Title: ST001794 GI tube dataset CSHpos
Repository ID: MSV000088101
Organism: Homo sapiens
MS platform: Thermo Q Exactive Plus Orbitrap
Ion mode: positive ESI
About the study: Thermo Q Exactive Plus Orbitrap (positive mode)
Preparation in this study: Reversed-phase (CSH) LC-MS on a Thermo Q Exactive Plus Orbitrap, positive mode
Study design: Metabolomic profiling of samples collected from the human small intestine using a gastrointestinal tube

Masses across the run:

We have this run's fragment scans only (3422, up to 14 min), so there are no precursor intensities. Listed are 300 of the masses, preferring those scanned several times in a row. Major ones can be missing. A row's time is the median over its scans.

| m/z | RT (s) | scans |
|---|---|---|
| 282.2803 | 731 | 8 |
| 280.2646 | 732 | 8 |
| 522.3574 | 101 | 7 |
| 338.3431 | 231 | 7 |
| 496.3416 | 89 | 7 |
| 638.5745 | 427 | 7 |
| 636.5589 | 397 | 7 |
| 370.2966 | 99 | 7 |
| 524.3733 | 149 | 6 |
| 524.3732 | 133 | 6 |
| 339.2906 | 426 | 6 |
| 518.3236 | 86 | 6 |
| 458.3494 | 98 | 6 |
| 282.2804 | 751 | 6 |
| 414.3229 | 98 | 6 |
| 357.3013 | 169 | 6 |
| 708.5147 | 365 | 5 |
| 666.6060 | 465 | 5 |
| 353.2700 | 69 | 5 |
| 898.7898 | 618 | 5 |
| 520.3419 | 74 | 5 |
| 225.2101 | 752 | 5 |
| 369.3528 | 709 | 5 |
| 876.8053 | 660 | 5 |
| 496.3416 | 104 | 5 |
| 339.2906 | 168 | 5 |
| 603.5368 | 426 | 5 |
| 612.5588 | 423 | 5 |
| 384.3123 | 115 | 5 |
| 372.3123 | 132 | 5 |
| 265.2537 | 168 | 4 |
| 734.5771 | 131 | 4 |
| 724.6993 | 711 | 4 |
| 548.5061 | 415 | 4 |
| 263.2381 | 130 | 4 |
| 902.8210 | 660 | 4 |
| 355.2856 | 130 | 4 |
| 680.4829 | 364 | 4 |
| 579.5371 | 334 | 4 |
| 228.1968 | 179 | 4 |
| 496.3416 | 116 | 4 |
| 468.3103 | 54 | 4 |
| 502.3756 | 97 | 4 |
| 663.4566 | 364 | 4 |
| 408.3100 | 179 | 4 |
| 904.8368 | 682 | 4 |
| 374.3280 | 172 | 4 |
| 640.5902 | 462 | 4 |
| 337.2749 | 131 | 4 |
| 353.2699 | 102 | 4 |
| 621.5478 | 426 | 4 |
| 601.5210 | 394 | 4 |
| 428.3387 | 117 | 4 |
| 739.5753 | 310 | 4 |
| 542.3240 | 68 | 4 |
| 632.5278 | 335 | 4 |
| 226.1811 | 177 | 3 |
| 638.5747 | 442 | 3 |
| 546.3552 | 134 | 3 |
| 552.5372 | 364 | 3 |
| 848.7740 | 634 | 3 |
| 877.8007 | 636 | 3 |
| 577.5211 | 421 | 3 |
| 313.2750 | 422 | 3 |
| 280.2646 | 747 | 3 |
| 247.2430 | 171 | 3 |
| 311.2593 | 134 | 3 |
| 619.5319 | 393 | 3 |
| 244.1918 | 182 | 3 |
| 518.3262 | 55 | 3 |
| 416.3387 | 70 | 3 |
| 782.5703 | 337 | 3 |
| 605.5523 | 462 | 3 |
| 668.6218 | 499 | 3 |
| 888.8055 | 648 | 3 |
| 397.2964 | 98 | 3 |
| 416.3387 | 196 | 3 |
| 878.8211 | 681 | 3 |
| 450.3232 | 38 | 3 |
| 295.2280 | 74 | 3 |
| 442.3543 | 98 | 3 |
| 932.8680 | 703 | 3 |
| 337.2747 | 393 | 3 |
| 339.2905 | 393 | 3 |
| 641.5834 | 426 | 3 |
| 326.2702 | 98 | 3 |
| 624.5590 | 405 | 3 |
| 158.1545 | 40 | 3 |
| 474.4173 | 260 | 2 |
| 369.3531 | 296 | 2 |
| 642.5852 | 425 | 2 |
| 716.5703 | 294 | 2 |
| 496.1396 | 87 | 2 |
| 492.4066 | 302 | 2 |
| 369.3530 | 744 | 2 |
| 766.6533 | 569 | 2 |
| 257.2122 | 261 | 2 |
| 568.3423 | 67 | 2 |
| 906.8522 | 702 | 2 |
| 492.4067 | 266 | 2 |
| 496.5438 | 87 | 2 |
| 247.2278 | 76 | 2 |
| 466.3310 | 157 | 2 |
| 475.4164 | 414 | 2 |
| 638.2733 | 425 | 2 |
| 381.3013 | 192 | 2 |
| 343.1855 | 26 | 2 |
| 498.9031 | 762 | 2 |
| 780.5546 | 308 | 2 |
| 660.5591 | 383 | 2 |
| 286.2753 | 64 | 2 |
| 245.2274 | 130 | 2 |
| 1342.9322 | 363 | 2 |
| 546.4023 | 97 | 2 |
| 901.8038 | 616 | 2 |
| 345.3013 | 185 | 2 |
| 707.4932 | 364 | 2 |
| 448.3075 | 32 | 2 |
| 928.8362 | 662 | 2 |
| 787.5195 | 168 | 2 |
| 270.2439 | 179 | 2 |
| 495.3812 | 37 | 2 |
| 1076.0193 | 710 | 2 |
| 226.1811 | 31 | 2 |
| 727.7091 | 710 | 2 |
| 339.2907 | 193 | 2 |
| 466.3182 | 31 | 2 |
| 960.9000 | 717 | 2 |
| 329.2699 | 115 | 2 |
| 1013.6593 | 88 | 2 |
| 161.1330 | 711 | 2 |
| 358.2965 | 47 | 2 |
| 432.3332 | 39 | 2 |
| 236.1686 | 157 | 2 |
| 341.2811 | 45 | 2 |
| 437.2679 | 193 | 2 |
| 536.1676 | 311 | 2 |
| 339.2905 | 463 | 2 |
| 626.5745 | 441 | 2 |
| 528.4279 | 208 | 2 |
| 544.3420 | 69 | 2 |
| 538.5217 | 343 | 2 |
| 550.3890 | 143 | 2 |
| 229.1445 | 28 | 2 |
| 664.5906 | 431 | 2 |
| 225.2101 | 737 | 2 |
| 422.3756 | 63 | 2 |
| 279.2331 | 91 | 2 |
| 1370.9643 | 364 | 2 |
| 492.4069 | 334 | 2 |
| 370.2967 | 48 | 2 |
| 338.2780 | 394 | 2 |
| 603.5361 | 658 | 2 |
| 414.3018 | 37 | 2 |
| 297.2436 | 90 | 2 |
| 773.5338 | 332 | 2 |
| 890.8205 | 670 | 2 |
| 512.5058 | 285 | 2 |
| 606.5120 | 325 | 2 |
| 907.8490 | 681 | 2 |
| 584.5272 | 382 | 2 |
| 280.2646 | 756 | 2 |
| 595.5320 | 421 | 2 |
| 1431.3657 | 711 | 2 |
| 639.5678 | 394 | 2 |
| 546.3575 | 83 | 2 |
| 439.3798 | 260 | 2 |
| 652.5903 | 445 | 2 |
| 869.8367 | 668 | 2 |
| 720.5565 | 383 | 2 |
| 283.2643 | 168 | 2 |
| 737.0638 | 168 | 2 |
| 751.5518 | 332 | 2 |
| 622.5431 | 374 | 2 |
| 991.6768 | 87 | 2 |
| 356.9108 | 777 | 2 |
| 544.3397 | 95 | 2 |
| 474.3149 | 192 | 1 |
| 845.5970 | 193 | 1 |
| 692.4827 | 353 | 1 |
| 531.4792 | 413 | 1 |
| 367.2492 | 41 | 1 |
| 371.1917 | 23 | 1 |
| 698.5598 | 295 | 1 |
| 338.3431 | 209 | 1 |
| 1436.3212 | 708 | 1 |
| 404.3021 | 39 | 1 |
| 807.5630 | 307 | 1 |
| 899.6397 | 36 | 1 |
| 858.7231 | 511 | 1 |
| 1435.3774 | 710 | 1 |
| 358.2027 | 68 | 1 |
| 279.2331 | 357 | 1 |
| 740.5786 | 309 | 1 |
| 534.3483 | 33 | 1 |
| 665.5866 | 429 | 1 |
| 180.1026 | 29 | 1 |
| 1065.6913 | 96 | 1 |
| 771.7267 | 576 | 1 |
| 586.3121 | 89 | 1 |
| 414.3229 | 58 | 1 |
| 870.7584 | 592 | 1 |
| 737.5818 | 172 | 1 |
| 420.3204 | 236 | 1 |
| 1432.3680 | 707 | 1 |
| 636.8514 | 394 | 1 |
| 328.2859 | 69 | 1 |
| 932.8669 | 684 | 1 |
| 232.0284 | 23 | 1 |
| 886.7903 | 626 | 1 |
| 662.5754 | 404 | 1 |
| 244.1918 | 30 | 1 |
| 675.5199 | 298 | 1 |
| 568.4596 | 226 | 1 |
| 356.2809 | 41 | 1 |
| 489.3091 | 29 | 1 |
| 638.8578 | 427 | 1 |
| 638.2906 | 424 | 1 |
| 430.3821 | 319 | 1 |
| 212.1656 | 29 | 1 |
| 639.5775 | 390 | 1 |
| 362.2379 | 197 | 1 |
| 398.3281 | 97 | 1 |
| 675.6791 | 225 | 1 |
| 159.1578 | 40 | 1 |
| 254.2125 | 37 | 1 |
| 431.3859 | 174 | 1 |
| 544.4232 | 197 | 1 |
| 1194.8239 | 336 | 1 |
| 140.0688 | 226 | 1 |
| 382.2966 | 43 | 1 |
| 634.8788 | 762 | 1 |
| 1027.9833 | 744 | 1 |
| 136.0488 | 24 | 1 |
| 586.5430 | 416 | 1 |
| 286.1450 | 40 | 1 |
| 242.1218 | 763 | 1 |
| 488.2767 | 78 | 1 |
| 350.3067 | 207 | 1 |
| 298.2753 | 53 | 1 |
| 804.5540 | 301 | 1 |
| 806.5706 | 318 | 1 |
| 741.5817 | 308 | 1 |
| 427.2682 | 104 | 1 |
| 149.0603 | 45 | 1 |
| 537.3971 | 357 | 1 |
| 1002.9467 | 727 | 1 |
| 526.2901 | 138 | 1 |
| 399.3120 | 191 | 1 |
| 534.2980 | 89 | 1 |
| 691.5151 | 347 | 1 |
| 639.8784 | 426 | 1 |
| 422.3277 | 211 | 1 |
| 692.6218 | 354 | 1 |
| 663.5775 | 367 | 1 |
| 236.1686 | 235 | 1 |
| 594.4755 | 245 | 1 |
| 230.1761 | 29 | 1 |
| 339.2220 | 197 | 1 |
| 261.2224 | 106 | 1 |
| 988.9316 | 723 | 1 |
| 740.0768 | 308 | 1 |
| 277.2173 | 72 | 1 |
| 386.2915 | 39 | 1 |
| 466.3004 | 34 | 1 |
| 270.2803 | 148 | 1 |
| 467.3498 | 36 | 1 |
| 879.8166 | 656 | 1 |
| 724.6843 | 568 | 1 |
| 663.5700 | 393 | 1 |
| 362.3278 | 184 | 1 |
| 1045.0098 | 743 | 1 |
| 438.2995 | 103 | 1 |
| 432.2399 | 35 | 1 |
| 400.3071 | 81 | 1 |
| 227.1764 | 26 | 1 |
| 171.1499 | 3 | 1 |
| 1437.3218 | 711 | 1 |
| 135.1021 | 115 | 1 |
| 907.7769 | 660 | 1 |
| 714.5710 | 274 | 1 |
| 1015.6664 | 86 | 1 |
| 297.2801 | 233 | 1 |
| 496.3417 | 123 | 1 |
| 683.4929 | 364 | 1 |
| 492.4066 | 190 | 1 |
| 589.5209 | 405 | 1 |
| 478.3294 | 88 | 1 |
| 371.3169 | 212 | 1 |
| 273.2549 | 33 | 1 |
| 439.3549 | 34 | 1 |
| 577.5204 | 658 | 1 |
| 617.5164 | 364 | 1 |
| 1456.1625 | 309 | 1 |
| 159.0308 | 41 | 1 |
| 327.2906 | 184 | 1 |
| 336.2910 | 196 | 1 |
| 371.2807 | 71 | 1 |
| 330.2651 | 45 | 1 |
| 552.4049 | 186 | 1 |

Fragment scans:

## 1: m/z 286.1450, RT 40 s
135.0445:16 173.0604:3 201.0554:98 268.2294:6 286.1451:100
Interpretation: [M+H]+ of Piperine (C17H19NO3); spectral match. O=C(C=CC=Cc1ccc2c(c1)OCO2)N1CCCCC1. Belongs to Alkaloids and derivatives.
Fragment ions:
  135.0445: C8H7O2+
  173.0604: C11H9O2+
  201.0554: C12H9O3+ (loss of C5H11N)
  286.1451: precursor

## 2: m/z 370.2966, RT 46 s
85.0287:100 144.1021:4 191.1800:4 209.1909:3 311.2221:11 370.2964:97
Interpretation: Fragments are those of a acylcarnitine. Mass fits CAR 14:1, C21H39NO4, as [M+H]+.
Fragment ions:
  85.0287: C4H5O2+
  311.2221: C18H31O4+ (loss of C3H9N)
  370.2964: precursor

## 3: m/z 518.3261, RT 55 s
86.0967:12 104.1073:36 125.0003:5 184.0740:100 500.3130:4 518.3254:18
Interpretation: lysophosphatidylcholine; LPC 18:3; C26H48NO7P; [M+H]+.
Fragment ions:
  86.0967: C5H12N+
  104.1073: C5H14NO+
  125.0003: C2H6O4P+
  184.0740: C5H15NO4P+
  518.3254: precursor

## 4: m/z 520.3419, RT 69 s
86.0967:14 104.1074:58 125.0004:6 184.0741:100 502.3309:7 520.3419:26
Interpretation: Lipid: LPC 18:2 (C26H50NO7P, [M+H]+).
Fragment ions:
  86.0967: C5H12N+
  104.1074: C5H14NO+
  125.0004: C2H6O4P+
  184.0741: C5H15NO4P+
  502.3309: C26H49NO6P+ (loss of H2O)
  520.3419: precursor

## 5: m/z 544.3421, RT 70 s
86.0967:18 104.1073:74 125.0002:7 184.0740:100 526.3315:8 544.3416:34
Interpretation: Fragments are those of a lysophosphatidylcholine. Mass fits LPC 20:4, C28H50NO7P, as [M+H]+.
Fragment ions:
  86.0967: C5H12N+
  104.1073: C5H14NO+
  125.0002: C2H6O4P+
  184.0740: C5H15NO4P+
  526.3315: C28H49NO6P+ (loss of H2O)
  544.3416: precursor

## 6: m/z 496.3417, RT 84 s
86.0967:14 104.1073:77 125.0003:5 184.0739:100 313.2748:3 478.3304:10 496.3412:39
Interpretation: [M+H]+ of LPC 16:0, C24H50NO7P (rule-based lipid annotation).
Fragment ions:
  86.0967: C5H12N+
  104.1073: C5H14NO+
  125.0003: C2H6O4P+
  184.0739: C5H15NO4P+
  478.3304: C24H49NO6P+ (loss of H2O)
  496.3412: precursor

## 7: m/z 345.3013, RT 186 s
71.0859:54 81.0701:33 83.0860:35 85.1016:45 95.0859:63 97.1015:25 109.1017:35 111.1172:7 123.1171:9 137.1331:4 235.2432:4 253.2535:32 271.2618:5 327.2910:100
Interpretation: Likely the lipid MG 17:0 (C20H40O4, [M+H]+).
Fragment ions:
  71.0859: C5H11+
  81.0701: C6H9+
  83.0860: C6H11+
  85.1016: C6H13+
  95.0859: C7H11+
  97.1015: C7H13+
  109.1017: C8H13+
  111.1172: C8H15+
  123.1171: C9H15+
  137.1331: C10H17+
  235.2432: C17H31+
  253.2535: C17H33O+ (loss of C3H8O3)
  327.2910: C20H39O3+ (loss of H2O)

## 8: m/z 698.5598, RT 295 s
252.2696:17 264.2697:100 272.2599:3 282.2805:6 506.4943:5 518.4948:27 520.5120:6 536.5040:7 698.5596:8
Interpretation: Fragments are those of a hexosylceramide. Mass fits HexCer 18:1;O2/16:1, C40H75NO8, as [M+H]+. Double-bond positions are not determined.
Fragment ions:
  252.2696: C17H34N+
  264.2697: C18H34N+
  282.2805: C18H36NO+
  506.4943: C33H64NO2+
  518.4948: C34H64NO2+
  520.5120: C34H66NO2+
  698.5596: precursor

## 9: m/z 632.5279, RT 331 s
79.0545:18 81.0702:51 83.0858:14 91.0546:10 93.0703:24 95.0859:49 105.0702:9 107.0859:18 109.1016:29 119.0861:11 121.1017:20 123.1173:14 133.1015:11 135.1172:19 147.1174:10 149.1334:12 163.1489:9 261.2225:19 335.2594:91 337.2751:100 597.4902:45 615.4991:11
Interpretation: diacylglycerol; DG 18:2_18:3; C39H66O5; [M+NH4]+.
Fragment ions:
  79.0545: C6H7+
  81.0702: C6H9+
  83.0858: C6H11+
  91.0546: C7H7+
  93.0703: C7H9+
  95.0859: C7H11+
  105.0702: C8H9+
  107.0859: C8H11+
  109.1016: C8H13+
  119.0861: C9H11+
  121.1017: C9H13+
  123.1173: C9H15+
  133.1015: C10H13+
  135.1172: C10H15+
  147.1174: C11H15+
  149.1334: C11H17+
  163.1489: C12H19+
  261.2225: C18H29O+
  335.2594: C21H35O3+
  337.2751: C21H37O3+
  597.4902: C39H65O4+ (loss of H2O + NH3)
  615.4991: C39H67O5+ (loss of NH3)

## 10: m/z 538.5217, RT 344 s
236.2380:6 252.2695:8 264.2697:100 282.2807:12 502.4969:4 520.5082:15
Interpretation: ceramide; Cer 18:1;O2/16:0; C34H67NO3; [M+H]+.
Fragment ions:
  236.2380: C16H30N+
  252.2695: C17H34N+
  264.2697: C18H34N+
  282.2807: C18H36NO+

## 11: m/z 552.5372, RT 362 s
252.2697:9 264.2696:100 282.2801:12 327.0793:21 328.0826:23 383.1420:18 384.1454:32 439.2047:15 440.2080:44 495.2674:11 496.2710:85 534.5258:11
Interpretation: ceramide; Cer 18:1;O2/17:0; C35H69NO3; [M+H]+. Double-bond positions are not determined.
Fragment ions:
  252.2697: C17H34N+
  264.2696: C18H34N+
  282.2801: C18H36NO+
  534.5258: C35H68NO2+ (loss of H2O)

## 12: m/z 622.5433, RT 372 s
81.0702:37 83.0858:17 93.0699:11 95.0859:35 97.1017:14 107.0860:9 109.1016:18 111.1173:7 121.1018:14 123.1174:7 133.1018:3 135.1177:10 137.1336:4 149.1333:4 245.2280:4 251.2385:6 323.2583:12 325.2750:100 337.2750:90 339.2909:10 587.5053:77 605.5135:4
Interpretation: The fragments point to diacylglycerol: DG 17:1_18:2, C38H68O5, [M+NH4]+.
Fragment ions:
  81.0702: C6H9+
  83.0858: C6H11+
  93.0699: C7H9+
  95.0859: C7H11+
  97.1017: C7H13+
  107.0860: C8H11+
  109.1016: C8H13+
  111.1173: C8H15+
  121.1018: C9H13+
  123.1174: C9H15+
  135.1177: C10H15+
  251.2385: C17H31O+
  323.2583: C20H35O3+
  325.2750: C20H37O3+
  337.2750: C21H37O3+
  339.2909: C21H39O3+
  587.5053: C38H67O4+ (loss of H2O + NH3)

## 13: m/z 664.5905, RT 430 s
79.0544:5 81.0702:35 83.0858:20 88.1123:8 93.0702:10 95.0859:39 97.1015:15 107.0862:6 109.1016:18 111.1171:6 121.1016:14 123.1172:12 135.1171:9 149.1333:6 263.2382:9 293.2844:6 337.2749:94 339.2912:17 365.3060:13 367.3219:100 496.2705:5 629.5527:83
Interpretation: Fragments are those of a diacylglycerol. Mass fits DG 18:2_20:1, C41H74O5, as [M+NH4]+.
Fragment ions:
  79.0544: C6H7+
  81.0702: C6H9+
  83.0858: C6H11+
  88.1123: C5H14N+
  93.0702: C7H9+
  95.0859: C7H11+
  97.1015: C7H13+
  107.0862: C8H11+
  109.1016: C8H13+
  111.1171: C8H15+
  121.1016: C9H13+
  123.1172: C9H15+
  135.1171: C10H15+
  149.1333: C11H17+
  263.2382: C18H31O+
  293.2844: C20H37O+
  337.2749: C21H37O3+
  339.2912: C21H39O3+
  365.3060: C23H41O3+
  367.3219: C23H43O3+
  629.5527: C41H73O4+ (loss of H2O + NH3)

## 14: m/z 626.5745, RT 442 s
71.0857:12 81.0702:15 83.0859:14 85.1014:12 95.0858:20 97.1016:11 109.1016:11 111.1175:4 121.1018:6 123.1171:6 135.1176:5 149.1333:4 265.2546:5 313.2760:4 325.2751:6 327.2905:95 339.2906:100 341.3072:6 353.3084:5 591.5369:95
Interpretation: [M+NH4]+ of DG 17:0_18:1, C38H72O5 (rule-based lipid annotation).
Fragment ions:
  71.0857: C5H11+
  81.0702: C6H9+
  83.0859: C6H11+
  85.1014: C6H13+
  95.0858: C7H11+
  97.1016: C7H13+
  109.1016: C8H13+
  111.1175: C8H15+
  121.1018: C9H13+
  123.1171: C9H15+
  135.1176: C10H15+
  149.1333: C11H17+
  325.2751: C20H37O3+
  327.2905: C20H39O3+
  339.2906: C21H39O3+
  341.3072: C21H41O3+
  591.5369: C38H71O4+ (loss of H2O + NH3)

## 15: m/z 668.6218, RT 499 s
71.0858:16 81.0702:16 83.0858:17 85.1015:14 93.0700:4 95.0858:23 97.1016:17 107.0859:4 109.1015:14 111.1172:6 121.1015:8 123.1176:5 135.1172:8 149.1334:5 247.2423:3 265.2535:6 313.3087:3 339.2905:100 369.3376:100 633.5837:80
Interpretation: diacylglycerol; DG 18:1_20:0; C41H78O5; [M+NH4]+.
Fragment ions:
  71.0858: C5H11+
  81.0702: C6H9+
  83.0858: C6H11+
  85.1015: C6H13+
  95.0858: C7H11+
  97.1016: C7H13+
  109.1015: C8H13+
  111.1172: C8H15+
  121.1015: C9H13+
  123.1176: C9H15+
  135.1172: C10H15+
  149.1334: C11H17+
  265.2535: C18H33O+
  339.2905: C21H39O3+
  369.3376: C23H45O3+
  633.5837: C41H77O4+ (loss of H2O + NH3)

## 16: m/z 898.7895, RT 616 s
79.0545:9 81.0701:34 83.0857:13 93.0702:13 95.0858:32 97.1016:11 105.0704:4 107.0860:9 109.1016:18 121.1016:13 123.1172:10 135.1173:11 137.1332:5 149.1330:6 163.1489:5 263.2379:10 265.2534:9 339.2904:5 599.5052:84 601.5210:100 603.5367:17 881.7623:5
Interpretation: [M+NH4]+ of TG 54:5, C57H100O6 (rule-based lipid annotation).
Fragment ions:
  79.0545: C6H7+
  81.0701: C6H9+
  83.0857: C6H11+
  93.0702: C7H9+
  95.0858: C7H11+
  97.1016: C7H13+
  105.0704: C8H9+
  107.0860: C8H11+
  109.1016: C8H13+
  121.1016: C9H13+
  123.1172: C9H15+
  135.1173: C10H15+
  137.1332: C10H17+
  149.1330: C11H17+
  163.1489: C12H19+
  263.2379: C18H31O+
  265.2534: C18H33O+
  339.2904: C21H39O3+
  599.5052: C39H67O4+
  601.5210: C39H69O4+
  603.5367: C39H71O4+
  881.7623: C57H101O6+ (loss of NH3)

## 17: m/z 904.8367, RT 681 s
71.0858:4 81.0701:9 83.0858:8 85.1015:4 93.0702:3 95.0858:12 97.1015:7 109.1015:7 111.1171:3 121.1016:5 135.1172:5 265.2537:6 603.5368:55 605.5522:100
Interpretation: [M+NH4]+ of TG 54:2, C57H106O6 (rule-based lipid annotation). Only the total of carbons and double bonds is known.
Fragment ions:
  71.0858: C5H11+
  81.0701: C6H9+
  83.0858: C6H11+
  95.0858: C7H11+
  97.1015: C7H13+
  109.1015: C8H13+
  121.1016: C9H13+
  135.1172: C10H15+
  265.2537: C18H33O+
  603.5368: C39H71O4+
  605.5522: C39H73O4+

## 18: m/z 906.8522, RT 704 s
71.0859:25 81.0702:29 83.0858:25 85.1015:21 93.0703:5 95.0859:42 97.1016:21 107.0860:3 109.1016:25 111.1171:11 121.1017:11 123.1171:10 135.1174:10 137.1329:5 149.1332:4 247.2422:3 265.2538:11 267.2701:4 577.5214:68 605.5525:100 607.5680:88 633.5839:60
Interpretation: Lipid: TG 54:1 (C57H108O6, [M+NH4]+).
Fragment ions:
  71.0859: C5H11+
  81.0702: C6H9+
  83.0858: C6H11+
  85.1015: C6H13+
  93.0703: C7H9+
  95.0859: C7H11+
  97.1016: C7H13+
  109.1016: C8H13+
  111.1171: C8H15+
  121.1017: C9H13+
  123.1171: C9H15+
  135.1174: C10H15+
  137.1329: C10H17+
  149.1332: C11H17+
  265.2538: C18H33O+
  577.5214: C37H69O4+
  605.5525: C39H73O4+
  607.5680: C39H75O4+
  633.5839: C41H77O4+

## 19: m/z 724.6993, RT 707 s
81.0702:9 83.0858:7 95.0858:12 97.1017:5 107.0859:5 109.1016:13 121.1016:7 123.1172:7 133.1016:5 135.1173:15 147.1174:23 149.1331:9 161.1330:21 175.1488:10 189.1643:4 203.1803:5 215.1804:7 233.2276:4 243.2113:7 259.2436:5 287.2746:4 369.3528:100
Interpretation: [M+NH4]+ of CE 22:1, C49H86O2 (rule-based lipid annotation).
Fragment ions:
  81.0702: C6H9+
  83.0858: C6H11+
  95.0858: C7H11+
  97.1017: C7H13+
  107.0859: C8H11+
  109.1016: C8H13+
  121.1016: C9H13+
  123.1172: C9H15+
  133.1016: C10H13+
  135.1173: C10H15+
  147.1174: C11H15+
  149.1331: C11H17+
  161.1330: C12H17+
  175.1488: C13H19+
  189.1643: C14H21+
  203.1803: C15H23+
  215.1804: C16H23+
  233.2276: C17H29+
  243.2113: C18H27+
  259.2436: C19H31+
  287.2746: C21H35+
  369.3528: C27H45+

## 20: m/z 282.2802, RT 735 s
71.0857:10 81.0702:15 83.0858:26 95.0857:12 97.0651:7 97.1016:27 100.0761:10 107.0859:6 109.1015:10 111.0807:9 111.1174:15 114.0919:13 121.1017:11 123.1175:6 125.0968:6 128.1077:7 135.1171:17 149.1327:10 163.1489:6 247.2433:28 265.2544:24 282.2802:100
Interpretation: [M+H]+ of FA 18:1 amide, C18H35NO; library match, given at the level the spectrum supports. Belongs to fatty acid amide.
Fragment ions:
  81.0702: C6H9+
  83.0858: C6H11+
  95.0857: C7H11+
  97.0651: C6H9O+
  97.1016: C7H13+
  100.0761: C5H10NO+
  107.0859: C8H11+
  109.1015: C8H13+
  111.0807: C7H11O+
  111.1174: C8H15+
  114.0919: C6H12NO+
  121.1017: C9H13+
  123.1175: C9H15+
  125.0968: C8H13O+
  128.1077: C7H14NO+
  135.1171: C10H15+
  149.1327: C11H17+
  247.2433: C18H31+ (loss of H2O + NH3)
  265.2544: C18H33O+ (loss of NH3)
  282.2802: precursor

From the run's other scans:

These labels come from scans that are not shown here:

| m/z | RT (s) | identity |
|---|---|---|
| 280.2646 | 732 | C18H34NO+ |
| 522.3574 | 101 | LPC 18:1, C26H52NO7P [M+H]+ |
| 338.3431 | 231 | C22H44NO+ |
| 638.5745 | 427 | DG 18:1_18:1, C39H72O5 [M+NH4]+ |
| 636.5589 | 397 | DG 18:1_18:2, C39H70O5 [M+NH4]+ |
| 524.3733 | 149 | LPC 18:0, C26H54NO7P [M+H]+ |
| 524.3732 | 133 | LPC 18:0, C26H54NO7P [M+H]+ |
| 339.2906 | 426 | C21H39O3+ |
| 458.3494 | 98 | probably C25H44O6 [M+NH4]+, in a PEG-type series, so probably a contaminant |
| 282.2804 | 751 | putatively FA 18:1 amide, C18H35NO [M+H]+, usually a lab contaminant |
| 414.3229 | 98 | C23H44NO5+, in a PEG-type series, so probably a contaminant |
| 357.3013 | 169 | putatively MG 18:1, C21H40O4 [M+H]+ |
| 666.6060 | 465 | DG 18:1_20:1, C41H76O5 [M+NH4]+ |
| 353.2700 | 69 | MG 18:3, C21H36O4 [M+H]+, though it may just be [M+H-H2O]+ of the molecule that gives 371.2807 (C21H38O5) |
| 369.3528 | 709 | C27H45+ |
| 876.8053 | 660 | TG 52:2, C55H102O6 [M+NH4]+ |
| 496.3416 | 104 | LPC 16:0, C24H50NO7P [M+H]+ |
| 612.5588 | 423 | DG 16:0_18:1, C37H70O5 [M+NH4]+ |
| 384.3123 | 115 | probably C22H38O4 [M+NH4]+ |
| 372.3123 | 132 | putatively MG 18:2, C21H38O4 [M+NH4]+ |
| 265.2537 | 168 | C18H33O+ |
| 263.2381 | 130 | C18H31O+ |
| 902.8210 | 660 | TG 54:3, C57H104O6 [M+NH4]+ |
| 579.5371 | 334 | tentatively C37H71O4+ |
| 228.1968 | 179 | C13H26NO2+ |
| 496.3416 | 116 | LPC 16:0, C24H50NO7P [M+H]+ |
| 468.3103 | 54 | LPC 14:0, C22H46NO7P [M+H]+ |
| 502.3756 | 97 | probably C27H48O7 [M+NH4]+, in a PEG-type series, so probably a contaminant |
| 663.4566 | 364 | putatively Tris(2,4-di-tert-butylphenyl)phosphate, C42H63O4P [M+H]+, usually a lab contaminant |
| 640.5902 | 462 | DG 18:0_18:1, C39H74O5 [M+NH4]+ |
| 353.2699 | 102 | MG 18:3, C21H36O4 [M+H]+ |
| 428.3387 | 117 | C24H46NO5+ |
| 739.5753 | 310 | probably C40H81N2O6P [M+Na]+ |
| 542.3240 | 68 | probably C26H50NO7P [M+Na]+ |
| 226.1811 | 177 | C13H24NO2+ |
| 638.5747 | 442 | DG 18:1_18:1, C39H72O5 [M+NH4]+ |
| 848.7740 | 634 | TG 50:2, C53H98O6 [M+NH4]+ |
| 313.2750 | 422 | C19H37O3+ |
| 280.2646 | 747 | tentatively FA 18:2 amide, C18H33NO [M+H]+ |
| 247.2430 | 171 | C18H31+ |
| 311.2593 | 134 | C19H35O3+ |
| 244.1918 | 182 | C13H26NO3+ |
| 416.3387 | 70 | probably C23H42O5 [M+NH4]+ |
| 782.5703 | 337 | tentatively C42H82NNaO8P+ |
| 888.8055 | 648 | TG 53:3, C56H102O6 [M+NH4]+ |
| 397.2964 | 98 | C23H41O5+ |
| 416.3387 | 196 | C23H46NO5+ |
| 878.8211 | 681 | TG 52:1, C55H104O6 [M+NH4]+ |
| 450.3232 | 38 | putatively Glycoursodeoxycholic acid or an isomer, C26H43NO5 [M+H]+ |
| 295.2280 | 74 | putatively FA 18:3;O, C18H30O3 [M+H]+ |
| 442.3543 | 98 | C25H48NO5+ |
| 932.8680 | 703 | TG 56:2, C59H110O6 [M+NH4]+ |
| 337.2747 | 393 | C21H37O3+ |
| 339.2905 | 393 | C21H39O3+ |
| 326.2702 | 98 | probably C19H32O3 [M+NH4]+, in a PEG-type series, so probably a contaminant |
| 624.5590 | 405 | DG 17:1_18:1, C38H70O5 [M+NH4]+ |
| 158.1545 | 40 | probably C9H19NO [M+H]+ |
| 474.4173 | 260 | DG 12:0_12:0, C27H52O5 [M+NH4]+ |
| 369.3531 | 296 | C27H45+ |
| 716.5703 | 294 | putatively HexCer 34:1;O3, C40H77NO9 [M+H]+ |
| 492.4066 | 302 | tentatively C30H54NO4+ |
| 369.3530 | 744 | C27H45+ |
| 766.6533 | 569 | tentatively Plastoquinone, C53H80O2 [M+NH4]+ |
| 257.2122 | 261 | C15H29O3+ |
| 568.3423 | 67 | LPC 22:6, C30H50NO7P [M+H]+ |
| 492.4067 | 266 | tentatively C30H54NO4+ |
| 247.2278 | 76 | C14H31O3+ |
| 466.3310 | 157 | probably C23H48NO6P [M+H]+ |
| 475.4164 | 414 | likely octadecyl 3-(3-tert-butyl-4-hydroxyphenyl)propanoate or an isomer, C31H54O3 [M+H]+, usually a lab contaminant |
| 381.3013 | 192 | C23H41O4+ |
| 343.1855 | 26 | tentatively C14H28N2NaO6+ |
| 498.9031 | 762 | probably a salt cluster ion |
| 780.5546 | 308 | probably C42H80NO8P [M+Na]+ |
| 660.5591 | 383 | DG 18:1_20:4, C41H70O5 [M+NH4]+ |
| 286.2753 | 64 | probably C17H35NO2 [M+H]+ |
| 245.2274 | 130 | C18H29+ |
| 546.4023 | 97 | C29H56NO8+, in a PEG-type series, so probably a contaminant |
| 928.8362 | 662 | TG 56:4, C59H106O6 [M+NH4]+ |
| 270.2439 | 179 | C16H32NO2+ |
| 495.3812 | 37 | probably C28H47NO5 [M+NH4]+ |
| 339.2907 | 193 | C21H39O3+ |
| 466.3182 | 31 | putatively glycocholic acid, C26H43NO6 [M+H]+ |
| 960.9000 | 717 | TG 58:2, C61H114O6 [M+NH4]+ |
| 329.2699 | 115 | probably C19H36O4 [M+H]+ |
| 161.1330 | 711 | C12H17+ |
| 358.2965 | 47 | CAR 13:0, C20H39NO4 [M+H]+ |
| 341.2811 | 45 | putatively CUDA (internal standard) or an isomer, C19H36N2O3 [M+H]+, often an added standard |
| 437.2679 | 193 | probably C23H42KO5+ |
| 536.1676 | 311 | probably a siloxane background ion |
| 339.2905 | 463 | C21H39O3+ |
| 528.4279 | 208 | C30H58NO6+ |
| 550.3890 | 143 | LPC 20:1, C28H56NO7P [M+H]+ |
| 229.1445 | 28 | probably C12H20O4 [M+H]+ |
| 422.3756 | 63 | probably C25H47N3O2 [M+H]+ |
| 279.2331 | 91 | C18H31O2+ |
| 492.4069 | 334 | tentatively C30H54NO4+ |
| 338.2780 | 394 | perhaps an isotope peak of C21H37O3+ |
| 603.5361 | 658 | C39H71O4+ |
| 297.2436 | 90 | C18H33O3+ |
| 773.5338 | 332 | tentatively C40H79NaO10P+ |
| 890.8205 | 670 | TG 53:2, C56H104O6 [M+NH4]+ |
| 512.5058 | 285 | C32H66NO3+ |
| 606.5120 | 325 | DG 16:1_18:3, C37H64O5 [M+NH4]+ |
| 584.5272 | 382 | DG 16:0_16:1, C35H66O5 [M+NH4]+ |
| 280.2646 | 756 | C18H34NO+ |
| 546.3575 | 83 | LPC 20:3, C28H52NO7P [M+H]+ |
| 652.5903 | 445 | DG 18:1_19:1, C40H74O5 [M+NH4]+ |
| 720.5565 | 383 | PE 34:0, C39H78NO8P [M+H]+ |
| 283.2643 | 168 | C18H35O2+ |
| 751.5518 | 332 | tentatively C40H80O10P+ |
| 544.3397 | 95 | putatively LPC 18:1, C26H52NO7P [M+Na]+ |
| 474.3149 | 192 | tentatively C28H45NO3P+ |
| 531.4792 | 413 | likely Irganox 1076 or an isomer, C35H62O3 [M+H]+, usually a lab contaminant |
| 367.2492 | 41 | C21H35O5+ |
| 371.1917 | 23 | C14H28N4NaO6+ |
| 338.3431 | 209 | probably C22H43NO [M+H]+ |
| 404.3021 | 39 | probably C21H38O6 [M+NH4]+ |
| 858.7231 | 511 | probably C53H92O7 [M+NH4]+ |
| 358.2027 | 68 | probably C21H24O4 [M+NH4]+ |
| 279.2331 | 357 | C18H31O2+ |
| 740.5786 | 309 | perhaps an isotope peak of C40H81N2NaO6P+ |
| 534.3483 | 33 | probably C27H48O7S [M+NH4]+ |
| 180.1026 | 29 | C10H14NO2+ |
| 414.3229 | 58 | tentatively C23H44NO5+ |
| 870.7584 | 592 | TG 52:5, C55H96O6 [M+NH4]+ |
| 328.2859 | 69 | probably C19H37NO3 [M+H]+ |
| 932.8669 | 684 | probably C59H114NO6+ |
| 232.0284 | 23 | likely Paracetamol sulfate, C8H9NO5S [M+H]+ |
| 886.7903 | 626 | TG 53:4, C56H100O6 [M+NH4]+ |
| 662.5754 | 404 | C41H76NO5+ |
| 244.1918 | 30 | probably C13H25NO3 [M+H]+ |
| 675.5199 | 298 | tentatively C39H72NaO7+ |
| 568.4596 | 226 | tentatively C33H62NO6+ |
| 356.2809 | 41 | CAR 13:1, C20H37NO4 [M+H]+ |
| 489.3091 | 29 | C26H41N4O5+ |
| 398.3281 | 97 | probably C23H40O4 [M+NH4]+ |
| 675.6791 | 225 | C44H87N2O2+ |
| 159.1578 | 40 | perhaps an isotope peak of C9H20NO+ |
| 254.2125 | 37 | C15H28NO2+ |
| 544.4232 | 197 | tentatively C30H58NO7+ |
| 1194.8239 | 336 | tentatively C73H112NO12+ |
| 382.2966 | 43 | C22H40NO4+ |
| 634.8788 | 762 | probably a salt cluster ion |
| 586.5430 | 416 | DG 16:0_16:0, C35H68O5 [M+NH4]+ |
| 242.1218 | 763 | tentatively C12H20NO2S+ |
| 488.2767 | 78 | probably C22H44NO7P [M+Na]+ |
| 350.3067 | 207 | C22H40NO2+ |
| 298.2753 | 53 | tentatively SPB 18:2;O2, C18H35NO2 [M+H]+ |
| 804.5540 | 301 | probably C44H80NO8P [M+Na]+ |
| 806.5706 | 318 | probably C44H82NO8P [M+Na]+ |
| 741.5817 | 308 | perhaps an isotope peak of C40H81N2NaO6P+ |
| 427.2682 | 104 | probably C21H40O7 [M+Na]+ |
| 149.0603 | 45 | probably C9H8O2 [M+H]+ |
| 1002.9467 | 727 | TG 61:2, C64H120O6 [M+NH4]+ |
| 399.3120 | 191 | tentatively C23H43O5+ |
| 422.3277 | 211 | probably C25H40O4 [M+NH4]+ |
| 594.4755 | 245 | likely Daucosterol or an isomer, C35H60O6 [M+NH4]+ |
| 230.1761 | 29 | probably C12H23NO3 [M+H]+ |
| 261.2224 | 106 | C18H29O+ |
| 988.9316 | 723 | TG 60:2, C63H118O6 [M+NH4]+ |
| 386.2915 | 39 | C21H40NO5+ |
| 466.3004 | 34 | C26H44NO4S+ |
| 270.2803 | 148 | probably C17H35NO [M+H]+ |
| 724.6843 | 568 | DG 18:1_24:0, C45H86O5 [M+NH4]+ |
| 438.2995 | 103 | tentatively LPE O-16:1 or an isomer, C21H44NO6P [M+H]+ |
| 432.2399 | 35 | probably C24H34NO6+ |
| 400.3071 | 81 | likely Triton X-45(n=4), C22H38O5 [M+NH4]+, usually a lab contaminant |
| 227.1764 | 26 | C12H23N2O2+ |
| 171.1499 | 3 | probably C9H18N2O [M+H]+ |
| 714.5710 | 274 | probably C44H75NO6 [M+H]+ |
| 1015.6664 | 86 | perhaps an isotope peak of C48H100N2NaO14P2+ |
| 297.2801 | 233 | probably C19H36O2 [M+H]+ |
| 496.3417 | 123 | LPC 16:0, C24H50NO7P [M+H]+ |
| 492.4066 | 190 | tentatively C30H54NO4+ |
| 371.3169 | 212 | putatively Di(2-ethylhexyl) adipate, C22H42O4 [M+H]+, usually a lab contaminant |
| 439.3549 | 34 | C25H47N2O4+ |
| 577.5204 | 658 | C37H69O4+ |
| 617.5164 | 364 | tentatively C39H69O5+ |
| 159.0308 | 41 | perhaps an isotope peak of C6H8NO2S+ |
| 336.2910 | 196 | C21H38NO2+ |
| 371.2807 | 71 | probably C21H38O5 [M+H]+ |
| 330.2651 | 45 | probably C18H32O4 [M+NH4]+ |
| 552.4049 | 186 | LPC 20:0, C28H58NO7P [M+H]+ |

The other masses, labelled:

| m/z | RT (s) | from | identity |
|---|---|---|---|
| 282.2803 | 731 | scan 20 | putatively FA 18:1 amide, C18H35NO [M+H]+, usually a lab contaminant |
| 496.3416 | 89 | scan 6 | LPC 16:0, C24H50NO7P [M+H]+ |
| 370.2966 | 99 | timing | probably [M+NH4]+ of the molecule that gives 353.2699 (MG 18:3) |
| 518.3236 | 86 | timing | probably [M+Na]+ of the molecule that gives 496.3416 (LPC 16:0) |
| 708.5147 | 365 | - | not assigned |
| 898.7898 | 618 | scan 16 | TG 54:5, C57H100O6 [M+NH4]+ |
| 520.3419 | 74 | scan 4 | LPC 18:2, C26H50NO7P [M+H]+ |
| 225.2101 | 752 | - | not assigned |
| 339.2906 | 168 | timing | probably [M+H-H2O]+ of the molecule that gives 357.3013 (putatively MG 18:1) |
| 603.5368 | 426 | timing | probably [M+H-H2O]+ of the molecule that gives 638.5745 (DG 18:1_18:1) |
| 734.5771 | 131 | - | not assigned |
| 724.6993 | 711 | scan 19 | CE 22:1, C49H86O2 [M+NH4]+ |
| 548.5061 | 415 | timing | probably [M+NH4]+ of the molecule that gives 531.4792 (likely Irganox 1076 or an isomer), usually a lab contaminant |
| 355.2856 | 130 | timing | probably [M+H]+ of the molecule that gives 372.3123 (putatively MG 18:2) |
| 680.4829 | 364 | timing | probably [M+NH4]+ of the molecule that gives 663.4566 (putatively Tris(2,4-di-tert-butylphenyl)phosphate), usually a lab contaminant |
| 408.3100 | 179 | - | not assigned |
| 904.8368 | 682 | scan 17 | TG 54:2, C57H106O6 [M+NH4]+ |
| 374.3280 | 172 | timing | probably [M+NH4]+ of the molecule that gives 357.3013 (putatively MG 18:1) |
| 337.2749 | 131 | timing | probably [M+H-H2O]+ of the molecule that gives 372.3123 (putatively MG 18:2) |
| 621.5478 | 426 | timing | probably [M+H]+ of the molecule that gives 638.5745 (DG 18:1_18:1) |
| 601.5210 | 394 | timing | probably [M+H-H2O]+ of the molecule that gives 636.5589 (DG 18:1_18:2) |
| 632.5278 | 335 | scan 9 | DG 18:2_18:3, C39H66O5 [M+NH4]+ |
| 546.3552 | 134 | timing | probably [M+Na]+ of the molecule that gives 524.3732 (LPC 18:0) |
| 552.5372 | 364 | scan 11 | Cer 18:1;O2/17:0, C35H69NO3 [M+H]+ |
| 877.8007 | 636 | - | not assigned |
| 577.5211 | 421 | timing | probably [M+H-H2O]+ of the molecule that gives 612.5588 (DG 16:0_18:1) |
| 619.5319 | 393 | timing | probably [M+H]+ of the molecule that gives 636.5589 (DG 18:1_18:2) |
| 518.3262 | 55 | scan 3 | LPC 18:3, C26H48NO7P [M+H]+ |
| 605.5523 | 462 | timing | probably [M+H-H2O]+ of the molecule that gives 640.5902 (DG 18:0_18:1) |
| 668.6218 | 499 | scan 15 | DG 18:1_20:0, C41H78O5 [M+NH4]+ |
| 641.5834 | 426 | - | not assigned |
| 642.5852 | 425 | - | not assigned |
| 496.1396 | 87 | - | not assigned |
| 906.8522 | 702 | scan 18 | TG 54:1, C57H108O6 [M+NH4]+ |
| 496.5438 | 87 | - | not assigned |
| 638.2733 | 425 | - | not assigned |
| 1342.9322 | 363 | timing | probably [2M+NH4]+ of the molecule that gives 663.4566 (putatively Tris(2,4-di-tert-butylphenyl)phosphate), usually a lab contaminant |
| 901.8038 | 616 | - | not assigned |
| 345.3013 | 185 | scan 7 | likely MG 17:0, C20H40O4 [M+H]+ |
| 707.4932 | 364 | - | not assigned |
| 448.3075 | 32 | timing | probably [M+H-H2O]+ of the molecule that gives 466.3182 (putatively glycocholic acid) |
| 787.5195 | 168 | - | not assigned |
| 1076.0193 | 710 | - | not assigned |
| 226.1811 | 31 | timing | probably [M+H-H2O]+ of the molecule that gives 244.1918 (C13H25NO3) |
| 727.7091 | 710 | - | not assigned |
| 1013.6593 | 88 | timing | probably [2M+Na]+ of the molecule that gives 496.3416 (LPC 16:0) |
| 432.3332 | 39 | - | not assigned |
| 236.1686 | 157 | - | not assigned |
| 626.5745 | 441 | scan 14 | DG 17:0_18:1, C38H72O5 [M+NH4]+ |
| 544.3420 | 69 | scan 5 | LPC 20:4, C28H50NO7P [M+H]+ |
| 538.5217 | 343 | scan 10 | Cer 18:1;O2/16:0, C34H67NO3 [M+H]+ |
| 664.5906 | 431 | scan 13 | DG 18:2_20:1, C41H74O5 [M+NH4]+ |
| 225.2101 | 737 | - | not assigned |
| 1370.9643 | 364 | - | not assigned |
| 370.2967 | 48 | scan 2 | CAR 14:1, C21H39NO4 [M+H]+ |
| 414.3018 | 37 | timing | probably [M+H-2H2O]+ of the molecule that gives 450.3232 (putatively Glycoursodeoxycholic acid or an isomer) |
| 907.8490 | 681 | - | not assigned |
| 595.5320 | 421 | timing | probably [M+H]+ of the molecule that gives 612.5588 (DG 16:0_18:1) |
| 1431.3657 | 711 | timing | probably [2M+NH4]+ of the molecule that gives 724.6993 (CE 22:1) |
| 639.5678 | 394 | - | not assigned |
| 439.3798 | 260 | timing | probably [M+H-H2O]+ of the molecule that gives 474.4173 (DG 12:0_12:0) |
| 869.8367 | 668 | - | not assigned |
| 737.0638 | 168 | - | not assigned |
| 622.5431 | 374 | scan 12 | DG 17:1_18:2, C38H68O5 [M+NH4]+ |
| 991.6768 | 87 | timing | probably [2M+H]+ of the molecule that gives 496.3416 (LPC 16:0) |
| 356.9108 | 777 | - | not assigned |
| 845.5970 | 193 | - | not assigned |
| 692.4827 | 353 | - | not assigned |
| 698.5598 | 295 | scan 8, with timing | HexCer 18:1;O2/16:1, C40H75NO8 [M+H]+, though it may just be [M+H-H2O]+ of the molecule that gives 716.5703 (putatively HexCer 34:1;O3) |
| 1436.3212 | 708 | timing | probably [2M+Na]+ of the molecule that gives 724.6993 (CE 22:1) |
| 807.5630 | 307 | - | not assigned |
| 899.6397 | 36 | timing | probably [2M+H]+ of the molecule that gives 450.3232 (putatively Glycoursodeoxycholic acid or an isomer) |
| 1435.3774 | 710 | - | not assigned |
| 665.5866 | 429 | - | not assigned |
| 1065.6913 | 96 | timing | probably [2M+Na]+ of the molecule that gives 522.3574 (LPC 18:1) |
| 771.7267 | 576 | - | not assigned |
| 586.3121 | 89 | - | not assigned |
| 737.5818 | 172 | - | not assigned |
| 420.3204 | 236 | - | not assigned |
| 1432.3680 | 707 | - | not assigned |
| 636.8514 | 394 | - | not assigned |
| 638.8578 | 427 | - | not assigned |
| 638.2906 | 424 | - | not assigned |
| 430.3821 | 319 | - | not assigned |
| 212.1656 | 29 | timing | probably [M+H-H2O]+ of the molecule that gives 230.1761 (C12H23NO3) |
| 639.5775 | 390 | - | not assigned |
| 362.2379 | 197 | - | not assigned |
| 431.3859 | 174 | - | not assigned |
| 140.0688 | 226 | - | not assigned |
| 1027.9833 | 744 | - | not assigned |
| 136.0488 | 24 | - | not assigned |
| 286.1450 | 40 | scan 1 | putatively Piperine, C17H19NO3 [M+H]+ |
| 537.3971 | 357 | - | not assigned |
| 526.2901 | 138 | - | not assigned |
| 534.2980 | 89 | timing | probably [M+K]+ of the molecule that gives 496.3416 (LPC 16:0) |
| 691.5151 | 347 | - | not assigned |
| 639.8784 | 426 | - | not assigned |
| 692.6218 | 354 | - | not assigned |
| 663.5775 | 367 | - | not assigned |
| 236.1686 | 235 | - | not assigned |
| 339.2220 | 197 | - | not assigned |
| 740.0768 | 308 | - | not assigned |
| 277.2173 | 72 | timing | probably [M+H-H2O]+ of the molecule that gives 295.2280 (putatively FA 18:3;O) |
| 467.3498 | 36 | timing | probably [M+NH4]+ of the molecule that gives 450.3232 (putatively Glycoursodeoxycholic acid or an isomer) |
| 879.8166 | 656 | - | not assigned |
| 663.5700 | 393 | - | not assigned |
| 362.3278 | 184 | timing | probably [M+NH4]+ of the molecule that gives 345.3013 (likely MG 17:0) |
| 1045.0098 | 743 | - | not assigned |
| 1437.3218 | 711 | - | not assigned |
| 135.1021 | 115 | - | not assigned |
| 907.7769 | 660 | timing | probably [M+Na]+ of the molecule that gives 902.8210 (TG 54:3) |
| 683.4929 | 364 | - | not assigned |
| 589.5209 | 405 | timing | probably [M+H-H2O]+ of the molecule that gives 624.5590 (DG 17:1_18:1) |
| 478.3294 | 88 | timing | probably [M+H-H2O]+ of the molecule that gives 496.3416 (LPC 16:0) |
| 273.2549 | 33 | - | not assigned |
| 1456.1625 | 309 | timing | probably [2M+Na]+ of the molecule that gives 739.5753 (C40H81N2O6P) |
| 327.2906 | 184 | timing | probably [M+H-H2O]+ of the molecule that gives 345.3013 (likely MG 17:0) |

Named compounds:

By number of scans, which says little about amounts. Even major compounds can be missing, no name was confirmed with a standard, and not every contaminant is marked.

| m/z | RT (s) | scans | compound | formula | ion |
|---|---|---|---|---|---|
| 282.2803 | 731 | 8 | putatively FA 18:1 amide, usually a lab contaminant | C18H35NO | [M+H]+ |
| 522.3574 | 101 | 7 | LPC 18:1 | C26H52NO7P | [M+H]+ |
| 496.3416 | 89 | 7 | LPC 16:0 | C24H50NO7P | [M+H]+ |
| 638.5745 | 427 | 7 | DG 18:1_18:1 | C39H72O5 | [M+NH4]+ |
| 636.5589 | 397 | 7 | DG 18:1_18:2 | C39H70O5 | [M+NH4]+ |
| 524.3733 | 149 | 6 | LPC 18:0 | C26H54NO7P | [M+H]+ |
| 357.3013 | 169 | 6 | putatively MG 18:1 | C21H40O4 | [M+H]+ |
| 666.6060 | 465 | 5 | DG 18:1_20:1 | C41H76O5 | [M+NH4]+ |
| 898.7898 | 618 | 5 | TG 54:5 | C57H100O6 | [M+NH4]+ |
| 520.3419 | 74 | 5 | LPC 18:2 | C26H50NO7P | [M+H]+ |
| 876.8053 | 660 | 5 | TG 52:2 | C55H102O6 | [M+NH4]+ |
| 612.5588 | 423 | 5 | DG 16:0_18:1 | C37H70O5 | [M+NH4]+ |
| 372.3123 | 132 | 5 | putatively MG 18:2 | C21H38O4 | [M+NH4]+ |
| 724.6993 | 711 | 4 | CE 22:1 | C49H86O2 | [M+NH4]+ |
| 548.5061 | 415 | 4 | likely Irganox 1076 or an isomer, usually a lab contaminant | C35H62O3 | probably [M+NH4]+ |
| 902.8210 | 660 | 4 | TG 54:3 | C57H104O6 | [M+NH4]+ |
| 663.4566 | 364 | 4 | putatively Tris(2,4-di-tert-butylphenyl)phosphate, usually a lab contaminant | C42H63O4P | [M+H]+ |
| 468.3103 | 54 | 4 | LPC 14:0 | C22H46NO7P | [M+H]+ |
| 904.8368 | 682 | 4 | TG 54:2 | C57H106O6 | [M+NH4]+ |
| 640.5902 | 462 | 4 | DG 18:0_18:1 | C39H74O5 | [M+NH4]+ |
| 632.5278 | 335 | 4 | DG 18:2_18:3 | C39H66O5 | [M+NH4]+ |
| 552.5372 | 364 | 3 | Cer 18:1;O2/17:0 | C35H69NO3 | [M+H]+ |
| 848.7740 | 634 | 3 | TG 50:2 | C53H98O6 | [M+NH4]+ |
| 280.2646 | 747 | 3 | tentatively FA 18:2 amide | C18H33NO | [M+H]+ |
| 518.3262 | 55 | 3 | LPC 18:3 | C26H48NO7P | [M+H]+ |
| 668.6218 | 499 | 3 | DG 18:1_20:0 | C41H78O5 | [M+NH4]+ |
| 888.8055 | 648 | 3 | TG 53:3 | C56H102O6 | [M+NH4]+ |
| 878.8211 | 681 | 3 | TG 52:1 | C55H104O6 | [M+NH4]+ |
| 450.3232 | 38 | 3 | putatively Glycoursodeoxycholic acid or an isomer | C26H43NO5 | [M+H]+ |
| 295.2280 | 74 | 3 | putatively FA 18:3;O | C18H30O3 | [M+H]+ |
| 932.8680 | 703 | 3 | TG 56:2 | C59H110O6 | [M+NH4]+ |
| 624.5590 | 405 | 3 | DG 17:1_18:1 | C38H70O5 | [M+NH4]+ |
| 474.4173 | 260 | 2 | DG 12:0_12:0 | C27H52O5 | [M+NH4]+ |
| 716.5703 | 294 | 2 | putatively HexCer 34:1;O3 | C40H77NO9 | [M+H]+ |
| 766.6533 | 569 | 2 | tentatively Plastoquinone | C53H80O2 | [M+NH4]+ |
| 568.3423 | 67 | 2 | LPC 22:6 | C30H50NO7P | [M+H]+ |
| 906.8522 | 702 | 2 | TG 54:1 | C57H108O6 | [M+NH4]+ |
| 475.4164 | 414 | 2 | likely octadecyl 3-(3-tert-butyl-4-hydroxyphenyl)propanoate or an isomer, usually a lab contaminant | C31H54O3 | [M+H]+ |
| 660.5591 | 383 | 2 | DG 18:1_20:4 | C41H70O5 | [M+NH4]+ |
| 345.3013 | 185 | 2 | likely MG 17:0 | C20H40O4 | [M+H]+ |
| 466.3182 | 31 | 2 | putatively glycocholic acid | C26H43NO6 | [M+H]+ |
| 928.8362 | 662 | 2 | TG 56:4 | C59H106O6 | [M+NH4]+ |
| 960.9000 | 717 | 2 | TG 58:2 | C61H114O6 | [M+NH4]+ |
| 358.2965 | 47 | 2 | CAR 13:0 | C20H39NO4 | [M+H]+ |
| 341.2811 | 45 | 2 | putatively CUDA (internal standard) or an isomer, often an added standard | C19H36N2O3 | [M+H]+ |
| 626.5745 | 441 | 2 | DG 17:0_18:1 | C38H72O5 | [M+NH4]+ |
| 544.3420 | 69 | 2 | LPC 20:4 | C28H50NO7P | [M+H]+ |
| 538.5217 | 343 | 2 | Cer 18:1;O2/16:0 | C34H67NO3 | [M+H]+ |
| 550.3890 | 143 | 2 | LPC 20:1 | C28H56NO7P | [M+H]+ |
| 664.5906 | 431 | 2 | DG 18:2_20:1 | C41H74O5 | [M+NH4]+ |
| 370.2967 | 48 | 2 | CAR 14:1 | C21H39NO4 | [M+H]+ |
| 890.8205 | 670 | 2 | TG 53:2 | C56H104O6 | [M+NH4]+ |
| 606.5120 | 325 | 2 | DG 16:1_18:3 | C37H64O5 | [M+NH4]+ |
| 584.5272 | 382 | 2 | DG 16:0_16:1 | C35H66O5 | [M+NH4]+ |
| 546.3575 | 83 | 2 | LPC 20:3 | C28H52NO7P | [M+H]+ |
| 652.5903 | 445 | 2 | DG 18:1_19:1 | C40H74O5 | [M+NH4]+ |
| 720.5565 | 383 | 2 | PE 34:0 | C39H78NO8P | [M+H]+ |
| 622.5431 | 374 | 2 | DG 17:1_18:2 | C38H68O5 | [M+NH4]+ |
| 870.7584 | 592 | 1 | TG 52:5 | C55H96O6 | [M+NH4]+ |
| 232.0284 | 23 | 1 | likely Paracetamol sulfate | C8H9NO5S | [M+H]+ |
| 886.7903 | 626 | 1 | TG 53:4 | C56H100O6 | [M+NH4]+ |
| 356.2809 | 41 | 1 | CAR 13:1 | C20H37NO4 | [M+H]+ |
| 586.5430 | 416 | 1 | DG 16:0_16:0 | C35H68O5 | [M+NH4]+ |
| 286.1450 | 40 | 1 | putatively Piperine | C17H19NO3 | [M+H]+ |
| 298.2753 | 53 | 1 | tentatively SPB 18:2;O2 | C18H35NO2 | [M+H]+ |
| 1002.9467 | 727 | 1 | TG 61:2 | C64H120O6 | [M+NH4]+ |
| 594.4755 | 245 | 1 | likely Daucosterol or an isomer | C35H60O6 | [M+NH4]+ |